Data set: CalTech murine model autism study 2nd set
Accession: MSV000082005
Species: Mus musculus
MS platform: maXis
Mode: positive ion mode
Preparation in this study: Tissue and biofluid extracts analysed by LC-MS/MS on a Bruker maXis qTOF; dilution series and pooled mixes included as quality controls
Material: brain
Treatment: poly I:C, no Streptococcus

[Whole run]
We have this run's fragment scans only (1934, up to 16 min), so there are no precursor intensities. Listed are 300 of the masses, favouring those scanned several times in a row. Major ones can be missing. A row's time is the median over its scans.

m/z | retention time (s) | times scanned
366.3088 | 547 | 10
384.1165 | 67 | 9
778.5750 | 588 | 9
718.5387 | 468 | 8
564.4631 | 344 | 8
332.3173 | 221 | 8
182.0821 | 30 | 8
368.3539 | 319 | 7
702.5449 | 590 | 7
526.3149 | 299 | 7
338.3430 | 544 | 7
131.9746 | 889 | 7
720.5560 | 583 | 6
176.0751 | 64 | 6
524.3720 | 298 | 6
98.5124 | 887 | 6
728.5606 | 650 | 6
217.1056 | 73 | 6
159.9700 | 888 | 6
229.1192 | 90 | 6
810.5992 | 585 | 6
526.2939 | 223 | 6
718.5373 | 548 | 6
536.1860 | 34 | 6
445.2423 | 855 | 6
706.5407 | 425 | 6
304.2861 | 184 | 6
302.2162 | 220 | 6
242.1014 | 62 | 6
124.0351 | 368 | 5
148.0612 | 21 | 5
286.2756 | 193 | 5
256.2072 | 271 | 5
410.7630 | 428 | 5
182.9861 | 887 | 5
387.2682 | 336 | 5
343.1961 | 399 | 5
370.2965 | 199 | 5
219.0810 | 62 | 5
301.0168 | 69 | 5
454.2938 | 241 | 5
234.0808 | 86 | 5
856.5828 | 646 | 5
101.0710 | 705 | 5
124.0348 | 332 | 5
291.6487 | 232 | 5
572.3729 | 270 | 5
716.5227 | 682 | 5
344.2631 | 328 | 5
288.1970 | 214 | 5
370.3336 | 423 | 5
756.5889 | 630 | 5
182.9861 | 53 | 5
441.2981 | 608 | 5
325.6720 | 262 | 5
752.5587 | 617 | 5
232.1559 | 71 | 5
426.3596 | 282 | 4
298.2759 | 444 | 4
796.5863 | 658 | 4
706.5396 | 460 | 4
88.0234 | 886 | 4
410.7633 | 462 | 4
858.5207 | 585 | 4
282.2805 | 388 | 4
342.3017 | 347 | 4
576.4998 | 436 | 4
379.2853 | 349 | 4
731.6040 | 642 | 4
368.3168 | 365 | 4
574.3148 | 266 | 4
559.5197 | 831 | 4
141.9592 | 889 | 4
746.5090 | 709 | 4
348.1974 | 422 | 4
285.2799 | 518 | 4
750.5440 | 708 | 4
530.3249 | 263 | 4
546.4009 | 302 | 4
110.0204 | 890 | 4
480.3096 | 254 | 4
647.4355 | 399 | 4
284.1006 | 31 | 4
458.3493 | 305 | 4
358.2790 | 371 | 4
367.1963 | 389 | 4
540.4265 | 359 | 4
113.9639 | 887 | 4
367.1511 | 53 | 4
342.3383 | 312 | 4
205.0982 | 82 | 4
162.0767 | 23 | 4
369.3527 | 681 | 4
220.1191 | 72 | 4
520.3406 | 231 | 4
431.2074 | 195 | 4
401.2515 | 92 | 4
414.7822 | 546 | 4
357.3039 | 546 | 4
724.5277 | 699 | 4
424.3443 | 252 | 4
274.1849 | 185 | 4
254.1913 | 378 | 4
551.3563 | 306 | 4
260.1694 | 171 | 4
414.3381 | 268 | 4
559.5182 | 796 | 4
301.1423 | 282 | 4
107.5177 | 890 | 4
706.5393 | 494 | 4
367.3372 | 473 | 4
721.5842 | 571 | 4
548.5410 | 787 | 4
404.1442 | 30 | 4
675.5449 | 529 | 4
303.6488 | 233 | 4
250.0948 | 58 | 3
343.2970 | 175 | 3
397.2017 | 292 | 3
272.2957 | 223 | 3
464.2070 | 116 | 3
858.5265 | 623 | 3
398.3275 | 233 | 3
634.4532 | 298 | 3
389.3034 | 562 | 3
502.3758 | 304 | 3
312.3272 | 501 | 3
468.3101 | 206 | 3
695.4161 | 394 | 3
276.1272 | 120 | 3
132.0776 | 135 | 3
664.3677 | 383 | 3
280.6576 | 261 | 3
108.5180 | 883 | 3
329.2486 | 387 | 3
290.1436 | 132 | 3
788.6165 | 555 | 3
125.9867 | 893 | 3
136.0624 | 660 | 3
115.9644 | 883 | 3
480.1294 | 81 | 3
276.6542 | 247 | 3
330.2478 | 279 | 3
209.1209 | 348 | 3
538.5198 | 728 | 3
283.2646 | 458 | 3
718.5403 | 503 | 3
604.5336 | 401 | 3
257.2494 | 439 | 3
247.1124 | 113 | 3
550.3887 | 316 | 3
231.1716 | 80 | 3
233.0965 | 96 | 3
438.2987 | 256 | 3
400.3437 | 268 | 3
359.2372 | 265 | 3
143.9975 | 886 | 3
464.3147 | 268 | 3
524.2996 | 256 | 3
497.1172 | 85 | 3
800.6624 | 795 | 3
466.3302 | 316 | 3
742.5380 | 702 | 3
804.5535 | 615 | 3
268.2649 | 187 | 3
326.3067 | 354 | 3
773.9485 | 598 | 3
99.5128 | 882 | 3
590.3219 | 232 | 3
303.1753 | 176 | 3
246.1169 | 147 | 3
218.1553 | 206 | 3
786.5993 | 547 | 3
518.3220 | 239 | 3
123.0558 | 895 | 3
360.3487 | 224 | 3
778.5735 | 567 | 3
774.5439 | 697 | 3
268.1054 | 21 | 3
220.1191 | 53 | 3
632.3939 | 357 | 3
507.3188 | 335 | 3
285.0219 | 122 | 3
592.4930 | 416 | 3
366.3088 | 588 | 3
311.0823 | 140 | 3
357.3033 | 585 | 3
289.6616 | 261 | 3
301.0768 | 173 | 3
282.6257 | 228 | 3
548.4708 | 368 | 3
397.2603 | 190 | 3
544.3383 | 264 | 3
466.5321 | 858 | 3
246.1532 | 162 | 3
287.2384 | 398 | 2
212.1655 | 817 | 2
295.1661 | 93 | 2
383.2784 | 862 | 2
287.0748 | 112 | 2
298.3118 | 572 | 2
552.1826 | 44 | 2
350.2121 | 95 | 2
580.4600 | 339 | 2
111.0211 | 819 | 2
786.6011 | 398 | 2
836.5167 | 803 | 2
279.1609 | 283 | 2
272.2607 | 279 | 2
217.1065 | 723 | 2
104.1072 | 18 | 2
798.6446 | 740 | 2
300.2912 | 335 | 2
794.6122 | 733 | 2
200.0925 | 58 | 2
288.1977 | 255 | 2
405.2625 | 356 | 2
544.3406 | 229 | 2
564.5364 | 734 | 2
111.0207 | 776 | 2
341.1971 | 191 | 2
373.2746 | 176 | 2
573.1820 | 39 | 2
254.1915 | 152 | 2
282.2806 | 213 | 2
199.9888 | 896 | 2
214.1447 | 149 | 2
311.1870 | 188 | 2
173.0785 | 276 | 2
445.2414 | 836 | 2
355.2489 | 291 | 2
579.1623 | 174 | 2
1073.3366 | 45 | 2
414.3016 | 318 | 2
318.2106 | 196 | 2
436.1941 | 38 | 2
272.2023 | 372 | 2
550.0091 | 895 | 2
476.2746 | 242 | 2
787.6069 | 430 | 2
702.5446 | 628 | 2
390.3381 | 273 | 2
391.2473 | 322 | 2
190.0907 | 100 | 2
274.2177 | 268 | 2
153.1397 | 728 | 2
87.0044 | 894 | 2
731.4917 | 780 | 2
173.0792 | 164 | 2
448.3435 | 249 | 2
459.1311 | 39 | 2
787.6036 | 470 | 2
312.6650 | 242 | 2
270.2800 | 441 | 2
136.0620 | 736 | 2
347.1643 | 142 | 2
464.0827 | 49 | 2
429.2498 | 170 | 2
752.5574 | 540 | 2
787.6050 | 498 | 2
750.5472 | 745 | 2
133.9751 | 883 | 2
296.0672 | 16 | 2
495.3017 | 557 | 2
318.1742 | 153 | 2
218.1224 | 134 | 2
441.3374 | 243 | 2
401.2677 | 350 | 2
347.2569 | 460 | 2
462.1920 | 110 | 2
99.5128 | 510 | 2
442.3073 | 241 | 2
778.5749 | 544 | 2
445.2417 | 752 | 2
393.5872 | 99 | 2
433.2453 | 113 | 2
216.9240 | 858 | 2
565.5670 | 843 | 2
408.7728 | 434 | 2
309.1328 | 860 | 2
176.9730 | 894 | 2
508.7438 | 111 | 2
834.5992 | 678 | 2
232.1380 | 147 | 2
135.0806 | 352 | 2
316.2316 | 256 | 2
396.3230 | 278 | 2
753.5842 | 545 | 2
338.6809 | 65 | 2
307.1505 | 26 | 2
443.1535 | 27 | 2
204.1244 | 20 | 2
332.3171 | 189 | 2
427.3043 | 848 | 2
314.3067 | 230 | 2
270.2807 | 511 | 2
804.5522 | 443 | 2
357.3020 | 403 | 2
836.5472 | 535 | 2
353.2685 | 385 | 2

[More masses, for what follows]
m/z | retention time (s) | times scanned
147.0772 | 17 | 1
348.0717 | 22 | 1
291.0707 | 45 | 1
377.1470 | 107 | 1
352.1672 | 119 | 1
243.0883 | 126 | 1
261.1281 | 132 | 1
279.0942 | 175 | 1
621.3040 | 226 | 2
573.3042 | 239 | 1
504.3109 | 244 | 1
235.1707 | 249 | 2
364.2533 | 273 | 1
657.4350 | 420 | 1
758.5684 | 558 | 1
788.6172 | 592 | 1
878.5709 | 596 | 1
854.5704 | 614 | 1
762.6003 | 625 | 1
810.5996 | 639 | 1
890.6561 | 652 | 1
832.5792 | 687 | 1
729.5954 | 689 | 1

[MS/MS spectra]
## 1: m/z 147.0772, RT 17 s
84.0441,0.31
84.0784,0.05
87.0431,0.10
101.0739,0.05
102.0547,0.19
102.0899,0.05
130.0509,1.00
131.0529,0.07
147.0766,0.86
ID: [M+H]+ of C5H10N2O3, probably Glutamine, NC(=O)CCC(N)C(=O)O. Likely class: Carboxylic acids and derivatives.
Peak assignments: m/z 84.0441 C4H6NO+ | m/z 102.0547 C4H8NO2+ | m/z 130.0509 C5H8NO3+ | m/z 147.0766 precursor
Structure candidates for C5H10N2O3 [M+H]+, most likely first: Glutamine, NC(=O)CCC(N)C(=O)O 87% | other 13%

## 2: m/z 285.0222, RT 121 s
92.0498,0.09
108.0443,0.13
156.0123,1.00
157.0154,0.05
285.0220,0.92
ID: Putatively Sulfachloropyridazine (C10H9ClN4O2S, [M+H]+): Nc1ccc(S(=O)(=O)Nc2ccc(Cl)nn2)cc1 Ambiguous: Sulfaclozine (Nc1ccc(S(=O)(=O)Nc2cncc(Cl)n2)cc1) fits too.
Peak assignments: m/z 92.0498 C6H6N+ | m/z 108.0443 C6H6NO+ | m/z 156.0123 C6H6NO2S+ | m/z 285.0220 precursor

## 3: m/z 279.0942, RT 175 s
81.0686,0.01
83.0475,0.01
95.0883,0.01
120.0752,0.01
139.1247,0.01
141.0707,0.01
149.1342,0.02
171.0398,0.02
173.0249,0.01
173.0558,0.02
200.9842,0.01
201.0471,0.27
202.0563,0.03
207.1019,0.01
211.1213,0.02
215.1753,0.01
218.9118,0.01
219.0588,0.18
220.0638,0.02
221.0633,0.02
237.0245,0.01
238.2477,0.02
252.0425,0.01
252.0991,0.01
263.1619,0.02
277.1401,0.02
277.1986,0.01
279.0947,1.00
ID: Tentatively Triphenylphosphine oxide, O=P(c1ccccc1)(c1ccccc1)c1ccccc1 (C18H15OP, [M+H]+).
Peak assignments: m/z 201.0471 C12H10OP+ | m/z 202.0563 C12H11OP+• | m/z 279.0947 precursor
Structure candidates for C18H15OP [M+H]+, most likely first: Triphenylphosphine oxide, O=P(c1ccccc1)(c1ccccc1)c1ccccc1 58% | other 42%

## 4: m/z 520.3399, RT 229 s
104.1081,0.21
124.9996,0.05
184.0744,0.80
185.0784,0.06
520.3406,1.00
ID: lysophosphatidylcholine; LPC 18:2; C26H50NO7P; [M+H]+.
Peak assignments: m/z 104.1081 C5H14NO+ | m/z 124.9996 C2H6O4P+ | m/z 184.0744 C5H15NO4P+ | m/z 520.3406 precursor

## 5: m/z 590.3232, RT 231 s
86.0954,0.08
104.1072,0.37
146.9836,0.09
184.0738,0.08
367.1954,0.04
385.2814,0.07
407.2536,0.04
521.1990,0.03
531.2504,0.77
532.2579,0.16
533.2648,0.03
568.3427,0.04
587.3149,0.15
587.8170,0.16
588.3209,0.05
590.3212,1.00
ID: Likely the lipid LPC 22:6 (C30H50NO7P, [M+Na]+).
Peak assignments: m/z 104.1072 C5H14NO+ | m/z 531.2504 C27H41NaO7P+ | m/z 532.2579 C27H42NaO7P+• | m/z 533.2648 C27H43NaO7P+ | m/z 590.3212 precursor

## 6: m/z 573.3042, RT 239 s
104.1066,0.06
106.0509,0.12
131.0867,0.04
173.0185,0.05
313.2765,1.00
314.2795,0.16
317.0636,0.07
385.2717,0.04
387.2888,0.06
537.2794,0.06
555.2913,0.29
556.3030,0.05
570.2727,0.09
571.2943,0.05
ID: Likely the lipid LPI 16:0 (C25H49O12P, [M+H]+).
Peak assignments: m/z 131.0867 C10H11+ | m/z 313.2765 C19H37O3+ | m/z 317.0636 C9H18O10P+ | m/z 385.2717 C18H42O6P+ | m/z 555.2913 C25H48O11P+

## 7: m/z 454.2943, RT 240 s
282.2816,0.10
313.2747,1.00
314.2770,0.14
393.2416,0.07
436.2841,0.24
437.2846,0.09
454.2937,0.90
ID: lysophosphatidylethanolamine; LPE 16:0; C21H44NO7P; [M+H]+.
Peak assignments: m/z 282.2816 C18H36NO+ | m/z 313.2747 C19H37O3+ | m/z 393.2416 C19H38O6P+ | m/z 436.2841 C21H43NO6P+ | m/z 454.2937 precursor

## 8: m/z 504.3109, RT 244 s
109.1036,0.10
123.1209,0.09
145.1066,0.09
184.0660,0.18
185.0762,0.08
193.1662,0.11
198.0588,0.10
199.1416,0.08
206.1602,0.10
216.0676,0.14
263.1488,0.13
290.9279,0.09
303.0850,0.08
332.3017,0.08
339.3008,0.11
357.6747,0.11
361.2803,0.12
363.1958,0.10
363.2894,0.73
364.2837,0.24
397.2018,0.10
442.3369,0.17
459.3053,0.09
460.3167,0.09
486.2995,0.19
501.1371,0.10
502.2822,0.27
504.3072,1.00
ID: Fragments are those of a lysophosphatidylethanolamine. Mass fits LPE 20:3, C25H46NO7P, as [M+H]+.
Peak assignments: m/z 216.0676 C12H10NO3+ | m/z 363.1958 C17H32O6P+ | m/z 363.2894 C23H39O3+ | m/z 486.2995 C25H45NO6P+ | m/z 504.3072 precursor

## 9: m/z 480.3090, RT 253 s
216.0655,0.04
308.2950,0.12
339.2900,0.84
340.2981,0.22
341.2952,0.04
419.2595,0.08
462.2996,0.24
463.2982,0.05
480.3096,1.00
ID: [M+H]+ of LPE 18:1, C23H46NO7P (rule-based lipid annotation).
Peak assignments: m/z 308.2950 C20H38NO+ | m/z 339.2900 C21H39O3+ | m/z 419.2595 C21H40O6P+ | m/z 462.2996 C23H45NO6P+ | m/z 480.3096 precursor

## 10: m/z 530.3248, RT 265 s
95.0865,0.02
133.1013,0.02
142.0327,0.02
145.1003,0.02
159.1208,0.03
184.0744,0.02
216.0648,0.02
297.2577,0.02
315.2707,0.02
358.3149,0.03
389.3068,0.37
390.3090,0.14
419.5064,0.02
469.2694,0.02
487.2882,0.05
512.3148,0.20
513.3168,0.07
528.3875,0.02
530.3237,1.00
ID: [M+H]+ of LPE 22:4, C27H48NO7P.
Peak assignments: m/z 95.0865 C7H11+ | m/z 133.1013 C10H13+ | m/z 184.0744 C5H15NO4P+ | m/z 297.2577 C22H33+ | m/z 315.2707 C22H35O+ | m/z 389.3068 C25H41O3+ | m/z 512.3148 C27H47NO6P+ | m/z 530.3237 precursor

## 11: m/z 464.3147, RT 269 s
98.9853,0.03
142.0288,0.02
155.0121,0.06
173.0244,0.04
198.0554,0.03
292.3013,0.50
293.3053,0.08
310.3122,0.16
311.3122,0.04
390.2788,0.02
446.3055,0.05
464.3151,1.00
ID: Level 3: C23H46NO6P | [M+H]+ | LPE O-18:2 or isomer.
Peak assignments: m/z 155.0121 C3H8O5P+ | m/z 292.3013 C20H38N+ | m/z 310.3122 C20H40NO+ | m/z 390.2788 C20H41NO4P+ | m/z 446.3055 C23H45NO5P+ | m/z 464.3151 precursor

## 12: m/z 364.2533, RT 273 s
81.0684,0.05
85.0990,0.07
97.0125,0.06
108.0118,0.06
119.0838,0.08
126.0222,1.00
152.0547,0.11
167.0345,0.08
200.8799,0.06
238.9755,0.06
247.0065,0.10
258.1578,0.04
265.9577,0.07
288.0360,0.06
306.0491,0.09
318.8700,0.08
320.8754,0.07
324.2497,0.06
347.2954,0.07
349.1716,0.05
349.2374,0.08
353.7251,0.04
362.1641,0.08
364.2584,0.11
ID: Tentatively Tau-C16:0, CCCCCCCCCCCCCCCC(=O)NCCS(=O)(=O)O or a related isomer (C18H37NO4S, [M+H]+).
Peak assignments: m/z 108.0118 C2H6NO2S+ | m/z 126.0222 C2H8NO3S+ | m/z 152.0547 C8H10NS+

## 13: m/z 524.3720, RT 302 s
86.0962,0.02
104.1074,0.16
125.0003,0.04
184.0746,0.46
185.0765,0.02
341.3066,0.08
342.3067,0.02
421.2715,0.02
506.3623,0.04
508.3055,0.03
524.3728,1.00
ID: Fragments are those of a lysophosphatidylcholine. Mass fits LPC 18:0, C26H54NO7P, as [M+H]+. The spectrum gives chain length, not branching or attachment site.
Peak assignments: m/z 86.0962 C5H12N+ | m/z 104.1074 C5H14NO+ | m/z 125.0003 C2H6O4P+ | m/z 184.0746 C5H15NO4P+ | m/z 341.3066 C21H41O3+ | m/z 421.2715 C21H42O6P+ | m/z 506.3623 C26H53NO6P+ | m/z 524.3728 precursor

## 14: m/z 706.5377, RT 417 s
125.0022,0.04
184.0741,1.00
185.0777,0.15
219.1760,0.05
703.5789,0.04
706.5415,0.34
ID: phosphatidylcholine; PC 30:0; C38H76NO8P; [M+H]+. Only the total of carbons and double bonds is known.
Peak assignments: m/z 184.0741 C5H15NO4P+ | m/z 219.1760 C15H23O+ | m/z 706.5415 precursor

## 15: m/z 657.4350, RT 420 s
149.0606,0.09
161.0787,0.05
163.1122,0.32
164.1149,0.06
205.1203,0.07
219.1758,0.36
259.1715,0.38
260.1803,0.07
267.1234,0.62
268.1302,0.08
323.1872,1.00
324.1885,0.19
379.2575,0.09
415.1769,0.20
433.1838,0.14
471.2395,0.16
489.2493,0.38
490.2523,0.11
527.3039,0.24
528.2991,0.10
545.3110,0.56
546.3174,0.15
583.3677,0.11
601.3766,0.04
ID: Tentatively CC(C)(C)c1cc(CCC(=O)OCC(CO)(CO)COC(=O)CCc2cc(C(C)(C)C)c(O)c(C(C)(C)C)c2)cc(C(C)(C)C)c1O or a related isomer (C39H60O8, [M+H]+). Likely class: Benzene and substituted derivatives.
Peak assignments: m/z 149.0606 C9H9O2+ | m/z 163.1122 C11H15O+ | m/z 219.1758 C15H23O+ | m/z 259.1715 C17H23O2+ | m/z 267.1234 C14H19O5+ | m/z 323.1872 C18H27O5+ | m/z 415.1769 C23H27O7+ | m/z 471.2395 C27H35O7+ | m/z 489.2493 C27H37O8+ | m/z 527.3039 C31H43O7+ | m/z 545.3110 C31H45O8+ | m/z 546.3174 C31H46O8+• | m/z 583.3677 C35H51O7+ | m/z 601.3766 C35H53O8+
Structure candidates for C39H60O8 [M+H]+, most likely first: CC(C)(C)c1cc(CCC(=O)OCC(CO)(CO)COC(=O)CCc2cc(C(C)(C)C)c(O)c(C(C)(C)C)c2)cc(C(C)(C)C)c1O 35% | CC(C)(C)c1cc(CCC(=O)OCC(C)(COC(=O)CCc2cc(C(C)(C)C)c(O)c(C(C)(C)C)c2)C(O)O)cc(C(C)(C)C)c1O 4% | other 61%

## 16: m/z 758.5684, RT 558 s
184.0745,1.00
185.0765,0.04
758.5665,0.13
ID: A weak lead: PC 34:2, C42H80NO8P, [M+H]+.
Peak assignments: m/z 184.0745 C5H15NO4P+ | m/z 758.5665 precursor

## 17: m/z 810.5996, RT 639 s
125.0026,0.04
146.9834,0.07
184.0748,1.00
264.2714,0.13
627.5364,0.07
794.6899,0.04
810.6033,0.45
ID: [M+H]+ of PC 38:4, C46H84NO8P.
Peak assignments: m/z 184.0748 C5H15NO4P+ | m/z 264.2714 C18H34N+ | m/z 627.5364 C41H71O4+ | m/z 810.6033 precursor

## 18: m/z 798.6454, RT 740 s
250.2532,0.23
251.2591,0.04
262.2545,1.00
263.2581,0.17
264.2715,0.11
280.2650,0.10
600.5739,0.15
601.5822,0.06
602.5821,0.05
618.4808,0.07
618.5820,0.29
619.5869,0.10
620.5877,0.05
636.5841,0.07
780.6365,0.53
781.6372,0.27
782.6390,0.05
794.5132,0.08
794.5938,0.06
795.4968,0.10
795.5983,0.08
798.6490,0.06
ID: A weak lead: HexCer 40:2;O3, C46H87NO9, [M+H]+.
Peak assignments: m/z 250.2532 C17H32N+ | m/z 262.2545 C18H32N+ | m/z 264.2715 C18H34N+ | m/z 280.2650 C18H34NO+ | m/z 600.5739 C40H74NO2+ | m/z 618.5820 C40H76NO3+ | m/z 780.6365 C46H86NO8+ | m/z 798.6490 precursor

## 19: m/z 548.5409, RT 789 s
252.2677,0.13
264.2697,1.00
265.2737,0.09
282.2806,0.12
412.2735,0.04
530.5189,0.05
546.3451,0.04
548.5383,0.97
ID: Level 3: Cer 18:1;O2/18:0 | C36H71NO3 | [M+H-H2O]+. Double-bond positions are not determined.
Peak assignments: m/z 264.2697 C18H34N+ | m/z 282.2806 C18H36NO+ | m/z 548.5383 precursor

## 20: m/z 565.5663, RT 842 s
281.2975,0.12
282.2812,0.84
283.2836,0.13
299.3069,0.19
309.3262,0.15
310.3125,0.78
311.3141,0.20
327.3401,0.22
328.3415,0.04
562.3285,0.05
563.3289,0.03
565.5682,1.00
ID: Tentatively N-[2-(hexadecanoylamino)ethyl]octadecanamide, CCCCCCCCCCCCCCCCCC(=O)NCCNC(=O)CCCCCCCCCCCCCCC or a related isomer (C36H72N2O2, [M+H]+).
Peak assignments: m/z 281.2975 C18H37N2+ | m/z 282.2812 C18H36NO+ | m/z 299.3069 C18H39N2O+ | m/z 309.3262 C20H41N2+ | m/z 310.3125 C20H40NO+ | m/z 327.3401 C20H43N2O+ | m/z 565.5682 precursor
Structure candidates for C36H72N2O2 [M+H]+, most likely first: N-[2-(hexadecanoylamino)ethyl]octadecanamide, CCCCCCCCCCCCCCCCCC(=O)NCCNC(=O)CCCCCCCCCCCCCCC 42% | other 58%

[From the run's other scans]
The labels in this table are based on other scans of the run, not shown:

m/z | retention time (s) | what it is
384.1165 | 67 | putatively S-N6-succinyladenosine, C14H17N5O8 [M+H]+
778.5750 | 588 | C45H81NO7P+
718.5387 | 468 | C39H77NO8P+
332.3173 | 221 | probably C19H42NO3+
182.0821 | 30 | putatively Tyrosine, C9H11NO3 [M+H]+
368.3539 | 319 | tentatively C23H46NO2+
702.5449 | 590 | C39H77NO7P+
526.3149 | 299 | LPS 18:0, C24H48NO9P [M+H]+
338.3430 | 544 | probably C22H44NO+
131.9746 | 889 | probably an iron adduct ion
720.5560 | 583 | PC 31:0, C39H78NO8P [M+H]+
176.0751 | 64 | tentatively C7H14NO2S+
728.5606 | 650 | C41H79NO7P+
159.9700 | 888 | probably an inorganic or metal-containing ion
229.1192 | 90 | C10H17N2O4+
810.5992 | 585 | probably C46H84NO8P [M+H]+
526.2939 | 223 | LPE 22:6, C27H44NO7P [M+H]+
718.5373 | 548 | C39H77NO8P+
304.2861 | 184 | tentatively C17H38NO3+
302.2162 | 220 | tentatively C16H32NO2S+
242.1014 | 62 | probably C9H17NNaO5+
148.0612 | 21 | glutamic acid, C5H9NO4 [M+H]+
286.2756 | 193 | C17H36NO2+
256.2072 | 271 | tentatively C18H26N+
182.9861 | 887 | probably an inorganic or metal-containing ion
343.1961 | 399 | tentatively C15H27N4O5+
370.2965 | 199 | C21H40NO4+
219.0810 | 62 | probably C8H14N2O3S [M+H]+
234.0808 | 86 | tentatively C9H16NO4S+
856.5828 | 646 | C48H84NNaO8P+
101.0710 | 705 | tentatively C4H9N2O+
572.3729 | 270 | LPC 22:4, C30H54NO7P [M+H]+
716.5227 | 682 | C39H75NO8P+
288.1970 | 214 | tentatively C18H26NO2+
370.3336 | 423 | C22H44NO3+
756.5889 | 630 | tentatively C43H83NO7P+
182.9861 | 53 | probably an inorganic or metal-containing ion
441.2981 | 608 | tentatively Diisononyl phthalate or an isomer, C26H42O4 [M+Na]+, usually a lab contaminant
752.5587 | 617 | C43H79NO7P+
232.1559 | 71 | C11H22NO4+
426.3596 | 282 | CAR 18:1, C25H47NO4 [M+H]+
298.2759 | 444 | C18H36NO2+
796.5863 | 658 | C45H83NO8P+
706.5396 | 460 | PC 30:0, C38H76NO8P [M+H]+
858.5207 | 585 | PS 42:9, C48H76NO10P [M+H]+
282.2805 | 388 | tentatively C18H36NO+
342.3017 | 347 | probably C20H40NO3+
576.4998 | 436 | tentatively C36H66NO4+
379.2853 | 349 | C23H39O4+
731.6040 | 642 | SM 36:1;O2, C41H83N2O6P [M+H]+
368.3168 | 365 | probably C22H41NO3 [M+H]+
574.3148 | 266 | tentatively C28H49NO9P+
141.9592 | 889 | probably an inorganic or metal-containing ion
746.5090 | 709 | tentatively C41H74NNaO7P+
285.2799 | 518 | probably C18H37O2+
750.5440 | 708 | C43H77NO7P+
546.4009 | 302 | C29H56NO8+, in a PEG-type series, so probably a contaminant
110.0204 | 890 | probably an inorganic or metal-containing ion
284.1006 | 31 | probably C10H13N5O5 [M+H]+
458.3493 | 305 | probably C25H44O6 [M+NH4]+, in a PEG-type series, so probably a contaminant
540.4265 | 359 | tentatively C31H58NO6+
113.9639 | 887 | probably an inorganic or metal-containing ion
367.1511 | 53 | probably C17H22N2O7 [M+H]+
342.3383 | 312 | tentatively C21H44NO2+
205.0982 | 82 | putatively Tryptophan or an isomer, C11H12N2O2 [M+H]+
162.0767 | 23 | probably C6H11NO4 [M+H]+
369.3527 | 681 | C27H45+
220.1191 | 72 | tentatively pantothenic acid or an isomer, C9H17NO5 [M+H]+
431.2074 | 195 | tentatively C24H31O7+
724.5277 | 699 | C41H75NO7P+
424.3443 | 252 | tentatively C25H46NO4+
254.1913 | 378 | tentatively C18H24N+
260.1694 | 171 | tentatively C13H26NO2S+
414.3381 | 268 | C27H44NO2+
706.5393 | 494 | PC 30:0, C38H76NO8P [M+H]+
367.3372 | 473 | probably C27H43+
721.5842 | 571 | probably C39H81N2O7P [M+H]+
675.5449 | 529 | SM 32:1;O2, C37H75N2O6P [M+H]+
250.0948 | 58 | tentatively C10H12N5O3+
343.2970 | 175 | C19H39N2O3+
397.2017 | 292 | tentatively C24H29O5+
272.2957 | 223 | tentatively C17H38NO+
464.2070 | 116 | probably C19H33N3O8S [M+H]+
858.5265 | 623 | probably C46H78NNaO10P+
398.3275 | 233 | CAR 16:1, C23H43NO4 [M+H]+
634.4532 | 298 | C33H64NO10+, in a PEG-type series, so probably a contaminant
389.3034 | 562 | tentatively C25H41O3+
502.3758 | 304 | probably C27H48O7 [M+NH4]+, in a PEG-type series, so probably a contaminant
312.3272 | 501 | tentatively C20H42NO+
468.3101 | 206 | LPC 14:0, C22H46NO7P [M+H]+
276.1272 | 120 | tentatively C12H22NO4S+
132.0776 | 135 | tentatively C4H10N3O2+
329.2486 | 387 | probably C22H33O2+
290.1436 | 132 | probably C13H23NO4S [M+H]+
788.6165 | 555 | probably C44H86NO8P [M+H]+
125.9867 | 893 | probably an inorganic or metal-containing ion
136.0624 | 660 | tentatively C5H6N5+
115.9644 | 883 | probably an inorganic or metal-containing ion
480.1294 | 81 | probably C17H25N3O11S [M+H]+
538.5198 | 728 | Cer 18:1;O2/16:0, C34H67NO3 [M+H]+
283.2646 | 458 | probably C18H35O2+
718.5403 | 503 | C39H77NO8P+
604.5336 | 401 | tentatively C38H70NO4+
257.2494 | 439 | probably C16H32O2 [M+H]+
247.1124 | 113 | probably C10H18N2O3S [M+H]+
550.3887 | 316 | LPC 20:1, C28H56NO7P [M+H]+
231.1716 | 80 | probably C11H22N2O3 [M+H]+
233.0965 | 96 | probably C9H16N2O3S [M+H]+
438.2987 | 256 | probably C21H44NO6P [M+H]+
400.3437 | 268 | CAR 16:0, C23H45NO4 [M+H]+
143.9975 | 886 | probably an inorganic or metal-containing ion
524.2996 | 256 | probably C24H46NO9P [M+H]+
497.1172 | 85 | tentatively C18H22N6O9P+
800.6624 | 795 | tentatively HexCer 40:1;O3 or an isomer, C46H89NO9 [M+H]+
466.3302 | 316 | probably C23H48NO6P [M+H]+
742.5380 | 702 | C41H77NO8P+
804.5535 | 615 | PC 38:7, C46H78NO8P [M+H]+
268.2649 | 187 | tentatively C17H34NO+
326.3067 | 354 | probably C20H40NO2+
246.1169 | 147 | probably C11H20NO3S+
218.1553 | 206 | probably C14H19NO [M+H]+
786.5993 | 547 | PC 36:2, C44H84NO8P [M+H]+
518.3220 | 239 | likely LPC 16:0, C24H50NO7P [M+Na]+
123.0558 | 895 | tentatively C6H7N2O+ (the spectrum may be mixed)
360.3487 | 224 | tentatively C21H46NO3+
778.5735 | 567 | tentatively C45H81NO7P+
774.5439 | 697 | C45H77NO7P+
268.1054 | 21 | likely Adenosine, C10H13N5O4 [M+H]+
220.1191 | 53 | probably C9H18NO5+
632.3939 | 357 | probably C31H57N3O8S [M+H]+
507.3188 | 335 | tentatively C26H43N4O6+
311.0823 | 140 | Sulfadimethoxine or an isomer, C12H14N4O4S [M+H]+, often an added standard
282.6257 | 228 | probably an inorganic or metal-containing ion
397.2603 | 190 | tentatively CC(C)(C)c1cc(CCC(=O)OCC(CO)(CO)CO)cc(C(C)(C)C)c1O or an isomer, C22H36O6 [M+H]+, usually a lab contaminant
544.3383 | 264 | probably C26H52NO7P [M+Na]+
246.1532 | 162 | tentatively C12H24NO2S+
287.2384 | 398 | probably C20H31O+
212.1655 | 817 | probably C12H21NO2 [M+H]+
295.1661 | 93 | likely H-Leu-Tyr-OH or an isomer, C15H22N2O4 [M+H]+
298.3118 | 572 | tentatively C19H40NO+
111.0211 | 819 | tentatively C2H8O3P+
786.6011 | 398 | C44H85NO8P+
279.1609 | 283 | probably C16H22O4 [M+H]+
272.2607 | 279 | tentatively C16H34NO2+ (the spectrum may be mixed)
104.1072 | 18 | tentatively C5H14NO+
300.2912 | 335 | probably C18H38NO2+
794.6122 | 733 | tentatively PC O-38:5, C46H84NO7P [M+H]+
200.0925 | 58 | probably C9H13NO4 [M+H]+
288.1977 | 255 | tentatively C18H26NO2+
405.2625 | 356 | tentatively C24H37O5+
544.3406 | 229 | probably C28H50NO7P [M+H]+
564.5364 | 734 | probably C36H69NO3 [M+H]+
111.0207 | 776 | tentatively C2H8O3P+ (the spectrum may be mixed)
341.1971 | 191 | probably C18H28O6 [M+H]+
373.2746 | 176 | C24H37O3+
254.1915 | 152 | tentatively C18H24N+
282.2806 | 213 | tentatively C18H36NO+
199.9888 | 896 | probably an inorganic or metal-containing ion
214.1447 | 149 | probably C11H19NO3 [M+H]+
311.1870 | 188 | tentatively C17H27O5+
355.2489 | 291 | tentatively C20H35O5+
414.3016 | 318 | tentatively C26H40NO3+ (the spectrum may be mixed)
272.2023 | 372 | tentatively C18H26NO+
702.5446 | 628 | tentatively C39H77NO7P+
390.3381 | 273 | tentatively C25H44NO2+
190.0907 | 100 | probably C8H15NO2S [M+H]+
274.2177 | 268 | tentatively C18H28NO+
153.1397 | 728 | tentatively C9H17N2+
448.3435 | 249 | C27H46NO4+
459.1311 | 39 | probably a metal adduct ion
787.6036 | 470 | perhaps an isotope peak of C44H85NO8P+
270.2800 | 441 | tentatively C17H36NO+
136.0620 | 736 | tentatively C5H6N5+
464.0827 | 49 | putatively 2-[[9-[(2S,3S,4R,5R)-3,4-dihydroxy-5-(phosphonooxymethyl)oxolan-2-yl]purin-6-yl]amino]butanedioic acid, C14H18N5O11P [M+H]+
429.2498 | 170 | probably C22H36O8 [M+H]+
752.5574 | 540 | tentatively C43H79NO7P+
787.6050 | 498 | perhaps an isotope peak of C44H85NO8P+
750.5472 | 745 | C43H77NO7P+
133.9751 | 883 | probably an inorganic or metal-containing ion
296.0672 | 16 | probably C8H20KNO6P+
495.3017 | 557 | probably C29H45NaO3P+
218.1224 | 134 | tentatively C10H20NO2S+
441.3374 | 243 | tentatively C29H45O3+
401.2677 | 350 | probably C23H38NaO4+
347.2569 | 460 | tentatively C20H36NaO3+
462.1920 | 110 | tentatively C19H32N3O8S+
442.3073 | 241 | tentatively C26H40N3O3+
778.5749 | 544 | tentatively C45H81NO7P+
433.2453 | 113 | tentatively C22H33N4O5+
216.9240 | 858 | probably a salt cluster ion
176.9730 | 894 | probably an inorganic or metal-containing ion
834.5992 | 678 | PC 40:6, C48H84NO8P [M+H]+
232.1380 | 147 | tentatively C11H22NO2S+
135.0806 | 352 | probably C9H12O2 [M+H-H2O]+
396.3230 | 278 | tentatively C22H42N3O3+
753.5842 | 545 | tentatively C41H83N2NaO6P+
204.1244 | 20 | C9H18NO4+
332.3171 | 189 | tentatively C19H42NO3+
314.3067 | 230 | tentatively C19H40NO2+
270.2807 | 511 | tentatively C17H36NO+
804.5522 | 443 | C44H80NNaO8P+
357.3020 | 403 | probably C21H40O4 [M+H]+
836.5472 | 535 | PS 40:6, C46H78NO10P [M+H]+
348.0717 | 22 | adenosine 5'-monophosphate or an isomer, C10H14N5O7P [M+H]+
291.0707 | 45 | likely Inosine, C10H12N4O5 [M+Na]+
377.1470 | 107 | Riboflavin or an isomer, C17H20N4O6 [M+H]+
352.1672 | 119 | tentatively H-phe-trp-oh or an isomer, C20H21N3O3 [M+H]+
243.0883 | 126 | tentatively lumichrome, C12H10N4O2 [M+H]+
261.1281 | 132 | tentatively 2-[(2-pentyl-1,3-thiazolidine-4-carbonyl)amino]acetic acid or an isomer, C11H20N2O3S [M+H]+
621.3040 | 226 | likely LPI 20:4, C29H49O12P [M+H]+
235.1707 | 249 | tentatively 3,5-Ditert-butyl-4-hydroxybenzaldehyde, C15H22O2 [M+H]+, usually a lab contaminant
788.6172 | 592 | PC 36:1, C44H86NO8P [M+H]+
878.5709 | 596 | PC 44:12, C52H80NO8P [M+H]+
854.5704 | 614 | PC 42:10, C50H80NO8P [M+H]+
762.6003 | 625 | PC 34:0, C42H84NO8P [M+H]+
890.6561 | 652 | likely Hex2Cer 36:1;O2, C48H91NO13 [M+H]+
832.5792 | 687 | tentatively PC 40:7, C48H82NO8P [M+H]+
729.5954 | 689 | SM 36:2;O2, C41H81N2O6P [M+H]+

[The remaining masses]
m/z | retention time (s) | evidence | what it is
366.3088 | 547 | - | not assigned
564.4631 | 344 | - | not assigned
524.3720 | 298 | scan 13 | LPC 18:0, C26H54NO7P [M+H]+
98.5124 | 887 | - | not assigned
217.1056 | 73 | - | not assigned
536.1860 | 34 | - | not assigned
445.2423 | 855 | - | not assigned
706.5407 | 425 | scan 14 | PC 30:0, C38H76NO8P [M+H]+
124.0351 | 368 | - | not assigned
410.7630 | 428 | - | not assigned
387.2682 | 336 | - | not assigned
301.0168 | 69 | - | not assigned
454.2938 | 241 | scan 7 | LPE 16:0, C21H44NO7P [M+H]+
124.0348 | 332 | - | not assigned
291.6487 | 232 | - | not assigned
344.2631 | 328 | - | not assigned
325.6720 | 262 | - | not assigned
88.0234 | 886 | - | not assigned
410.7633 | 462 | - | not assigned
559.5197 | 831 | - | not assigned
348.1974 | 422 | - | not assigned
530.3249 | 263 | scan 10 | LPE 22:4, C27H48NO7P [M+H]+
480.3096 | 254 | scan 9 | LPE 18:1, C23H46NO7P [M+H]+
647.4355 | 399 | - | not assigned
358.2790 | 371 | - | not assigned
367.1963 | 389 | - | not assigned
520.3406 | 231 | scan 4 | LPC 18:2, C26H50NO7P [M+H]+
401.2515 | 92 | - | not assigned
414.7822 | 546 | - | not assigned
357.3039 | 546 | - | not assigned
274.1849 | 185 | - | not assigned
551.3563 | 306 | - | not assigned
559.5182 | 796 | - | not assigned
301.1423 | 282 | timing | probably [M+Na]+ of the molecule that gives 279.1609 (C16H22O4)
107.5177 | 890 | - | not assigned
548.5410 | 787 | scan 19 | Cer 18:1;O2/18:0, C36H71NO3 [M+H-H2O]+
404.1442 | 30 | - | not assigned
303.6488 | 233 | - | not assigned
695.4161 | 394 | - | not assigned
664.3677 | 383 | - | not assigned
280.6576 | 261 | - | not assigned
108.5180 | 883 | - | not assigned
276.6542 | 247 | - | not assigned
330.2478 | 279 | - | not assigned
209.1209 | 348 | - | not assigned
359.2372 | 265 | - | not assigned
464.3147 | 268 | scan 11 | tentatively LPE O-18:2 or an isomer, C23H46NO6P [M+H]+
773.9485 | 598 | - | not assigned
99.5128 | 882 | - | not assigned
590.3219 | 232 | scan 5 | likely LPC 22:6, C30H50NO7P [M+Na]+
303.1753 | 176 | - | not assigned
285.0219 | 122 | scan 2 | putatively Sulfachloropyridazine or an isomer, C10H9ClN4O2S [M+H]+, often an added standard
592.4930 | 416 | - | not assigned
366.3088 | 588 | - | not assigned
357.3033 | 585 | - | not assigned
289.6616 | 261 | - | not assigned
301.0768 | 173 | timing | probably [M+Na]+ of the molecule that gives 279.0942 (tentatively Triphenylphosphine oxide), usually a lab contaminant
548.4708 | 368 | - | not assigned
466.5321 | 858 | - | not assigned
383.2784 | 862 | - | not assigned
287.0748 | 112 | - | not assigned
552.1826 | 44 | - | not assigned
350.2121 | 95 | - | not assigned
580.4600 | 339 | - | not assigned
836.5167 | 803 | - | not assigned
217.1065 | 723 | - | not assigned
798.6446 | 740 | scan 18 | tentatively HexCer 40:2;O3, C46H87NO9 [M+H]+
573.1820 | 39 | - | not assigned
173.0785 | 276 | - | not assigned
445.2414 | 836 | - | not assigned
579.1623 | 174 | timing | probably [2M+Na]+ of the molecule that gives 279.0942 (tentatively Triphenylphosphine oxide), usually a lab contaminant
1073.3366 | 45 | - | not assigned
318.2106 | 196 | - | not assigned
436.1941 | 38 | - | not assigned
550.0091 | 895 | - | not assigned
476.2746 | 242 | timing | probably [M+Na]+ of the molecule that gives 454.2938 (LPE 16:0)
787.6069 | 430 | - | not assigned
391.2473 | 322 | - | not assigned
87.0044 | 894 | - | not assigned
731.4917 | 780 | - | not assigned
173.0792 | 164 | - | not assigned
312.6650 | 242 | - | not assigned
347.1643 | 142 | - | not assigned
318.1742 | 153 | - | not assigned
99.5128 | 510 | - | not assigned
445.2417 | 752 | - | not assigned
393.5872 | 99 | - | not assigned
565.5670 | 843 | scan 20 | tentatively N-[2-(hexadecanoylamino)ethyl]octadecanamide or an isomer, C36H72N2O2 [M+H]+, usually a lab contaminant
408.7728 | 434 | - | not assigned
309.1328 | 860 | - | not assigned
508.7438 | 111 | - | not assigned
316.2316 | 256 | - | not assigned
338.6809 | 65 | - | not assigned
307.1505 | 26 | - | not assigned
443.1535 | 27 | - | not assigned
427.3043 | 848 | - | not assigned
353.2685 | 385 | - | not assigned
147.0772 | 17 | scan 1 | likely Glutamine, C5H10N2O3 [M+H]+
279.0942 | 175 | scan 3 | tentatively Triphenylphosphine oxide, C18H15OP [M+H]+, usually a lab contaminant
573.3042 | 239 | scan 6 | likely LPI 16:0, C25H49O12P [M+H]+
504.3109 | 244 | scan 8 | LPE 20:3, C25H46NO7P [M+H]+
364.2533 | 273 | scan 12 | tentatively Tau-C16:0 or an isomer, C18H37NO4S [M+H]+
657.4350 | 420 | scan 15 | tentatively CC(C)(C)c1cc(CCC(=O)OCC(CO)(CO)COC(=O)CCc2cc(C(C)(C)C)c(O)c(C(C)(C)C)c2)cc(C(C)(C)C)c1O or an isomer, C39H60O8 [M+H]+, usually a lab contaminant
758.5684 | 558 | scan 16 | tentatively PC 34:2, C42H80NO8P [M+H]+
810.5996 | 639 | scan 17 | PC 38:4, C46H84NO8P [M+H]+

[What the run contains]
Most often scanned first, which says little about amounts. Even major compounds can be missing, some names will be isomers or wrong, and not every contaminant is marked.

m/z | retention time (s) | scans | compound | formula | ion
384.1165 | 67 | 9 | putatively S-N6-succinyladenosine | C14H17N5O8 | [M+H]+
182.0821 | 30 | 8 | putatively Tyrosine | C9H11NO3 | [M+H]+
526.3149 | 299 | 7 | LPS 18:0 | C24H48NO9P | [M+H]+
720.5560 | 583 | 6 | PC 31:0 | C39H78NO8P | [M+H]+
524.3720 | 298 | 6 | LPC 18:0 | C26H54NO7P | [M+H]+
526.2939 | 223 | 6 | LPE 22:6 | C27H44NO7P | [M+H]+
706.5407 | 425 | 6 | PC 30:0 | C38H76NO8P | [M+H]+
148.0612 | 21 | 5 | glutamic acid | C5H9NO4 | [M+H]+
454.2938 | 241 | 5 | LPE 16:0 | C21H44NO7P | [M+H]+
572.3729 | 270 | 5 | LPC 22:4 | C30H54NO7P | [M+H]+
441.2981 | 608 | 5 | tentatively Diisononyl phthalate or an isomer, usually a lab contaminant | C26H42O4 | [M+Na]+
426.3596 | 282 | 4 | CAR 18:1 | C25H47NO4 | [M+H]+
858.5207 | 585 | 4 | PS 42:9 | C48H76NO10P | [M+H]+
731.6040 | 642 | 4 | SM 36:1;O2 | C41H83N2O6P | [M+H]+
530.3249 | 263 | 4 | LPE 22:4 | C27H48NO7P | [M+H]+
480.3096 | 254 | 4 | LPE 18:1 | C23H46NO7P | [M+H]+
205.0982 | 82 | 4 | putatively Tryptophan or an isomer | C11H12N2O2 | [M+H]+
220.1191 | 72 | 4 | tentatively pantothenic acid or an isomer | C9H17NO5 | [M+H]+
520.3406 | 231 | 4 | LPC 18:2 | C26H50NO7P | [M+H]+
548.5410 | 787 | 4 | Cer 18:1;O2/18:0 | C36H71NO3 | [M+H-H2O]+
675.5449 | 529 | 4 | SM 32:1;O2 | C37H75N2O6P | [M+H]+
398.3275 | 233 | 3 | CAR 16:1 | C23H43NO4 | [M+H]+
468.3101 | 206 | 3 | LPC 14:0 | C22H46NO7P | [M+H]+
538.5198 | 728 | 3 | Cer 18:1;O2/16:0 | C34H67NO3 | [M+H]+
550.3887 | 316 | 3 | LPC 20:1 | C28H56NO7P | [M+H]+
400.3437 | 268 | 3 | CAR 16:0 | C23H45NO4 | [M+H]+
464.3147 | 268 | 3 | tentatively LPE O-18:2 or an isomer | C23H46NO6P | [M+H]+
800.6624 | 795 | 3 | tentatively HexCer 40:1;O3 or an isomer | C46H89NO9 | [M+H]+
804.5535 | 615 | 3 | PC 38:7 | C46H78NO8P | [M+H]+
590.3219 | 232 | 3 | likely LPC 22:6 | C30H50NO7P | [M+Na]+
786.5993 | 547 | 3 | PC 36:2 | C44H84NO8P | [M+H]+
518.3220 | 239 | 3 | likely LPC 16:0 | C24H50NO7P | [M+Na]+
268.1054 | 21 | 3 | likely Adenosine | C10H13N5O4 | [M+H]+
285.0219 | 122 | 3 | putatively Sulfachloropyridazine or an isomer, often an added standard | C10H9ClN4O2S | [M+H]+
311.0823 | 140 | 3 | Sulfadimethoxine or an isomer, often an added standard | C12H14N4O4S | [M+H]+
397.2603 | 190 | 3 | tentatively CC(C)(C)c1cc(CCC(=O)OCC(CO)(CO)CO)cc(C(C)(C)C)c1O or an isomer, usually a lab contaminant | C22H36O6 | [M+H]+
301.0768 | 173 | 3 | tentatively Triphenylphosphine oxide, usually a lab contaminant | C18H15OP | probably [M+Na]+
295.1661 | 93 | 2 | likely H-Leu-Tyr-OH or an isomer | C15H22N2O4 | [M+H]+
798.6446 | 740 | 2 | tentatively HexCer 40:2;O3 | C46H87NO9 | [M+H]+
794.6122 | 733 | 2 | tentatively PC O-38:5 | C46H84NO7P | [M+H]+
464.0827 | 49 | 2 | putatively 2-[[9-[(2S,3S,4R,5R)-3,4-dihydroxy-5-(phosphonooxymethyl)oxolan-2-yl]purin-6-yl]amino]butanedioic acid | C14H18N5O11P | [M+H]+
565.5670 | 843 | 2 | tentatively N-[2-(hexadecanoylamino)ethyl]octadecanamide or an isomer, usually a lab contaminant | C36H72N2O2 | [M+H]+
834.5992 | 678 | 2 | PC 40:6 | C48H84NO8P | [M+H]+
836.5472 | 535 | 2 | PS 40:6 | C46H78NO10P | [M+H]+
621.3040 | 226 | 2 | likely LPI 20:4 | C29H49O12P | [M+H]+
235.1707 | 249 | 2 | tentatively 3,5-Ditert-butyl-4-hydroxybenzaldehyde, usually a lab contaminant | C15H22O2 | [M+H]+
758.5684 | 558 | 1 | tentatively PC 34:2 | C42H80NO8P | [M+H]+
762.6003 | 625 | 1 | PC 34:0 | C42H84NO8P | [M+H]+
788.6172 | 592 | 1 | PC 36:1 | C44H86NO8P | [M+H]+
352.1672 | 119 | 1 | tentatively H-phe-trp-oh or an isomer | C20H21N3O3 | [M+H]+
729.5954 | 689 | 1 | SM 36:2;O2 | C41H81N2O6P | [M+H]+
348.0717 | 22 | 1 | adenosine 5'-monophosphate or an isomer | C10H14N5O7P | [M+H]+
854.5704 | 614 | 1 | PC 42:10 | C50H80NO8P | [M+H]+
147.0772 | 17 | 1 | likely Glutamine | C5H10N2O3 | [M+H]+
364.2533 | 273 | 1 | tentatively Tau-C16:0 or an isomer | C18H37NO4S | [M+H]+
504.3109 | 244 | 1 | LPE 20:3 | C25H46NO7P | [M+H]+
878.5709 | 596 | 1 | PC 44:12 | C52H80NO8P | [M+H]+
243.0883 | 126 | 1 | tentatively lumichrome | C12H10N4O2 | [M+H]+
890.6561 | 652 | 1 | likely Hex2Cer 36:1;O2 | C48H91NO13 | [M+H]+
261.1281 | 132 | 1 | tentatively 2-[(2-pentyl-1,3-thiazolidine-4-carbonyl)amino]acetic acid or an isomer | C11H20N2O3S | [M+H]+
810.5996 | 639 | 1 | PC 38:4 | C46H84NO8P | [M+H]+
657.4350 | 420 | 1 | tentatively CC(C)(C)c1cc(CCC(=O)OCC(CO)(CO)COC(=O)CCc2cc(C(C)(C)C)c(O)c(C(C)(C)C)c2)cc(C(C)(C)C)c1O or an isomer, usually a lab contaminant | C39H60O8 | [M+H]+
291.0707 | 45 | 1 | likely Inosine | C10H12N4O5 | [M+Na]+
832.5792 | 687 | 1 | tentatively PC 40:7 | C48H82NO8P | [M+H]+
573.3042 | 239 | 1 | likely LPI 16:0 | C25H49O12P | [M+H]+
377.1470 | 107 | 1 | Riboflavin or an isomer | C17H20N4O6 | [M+H]+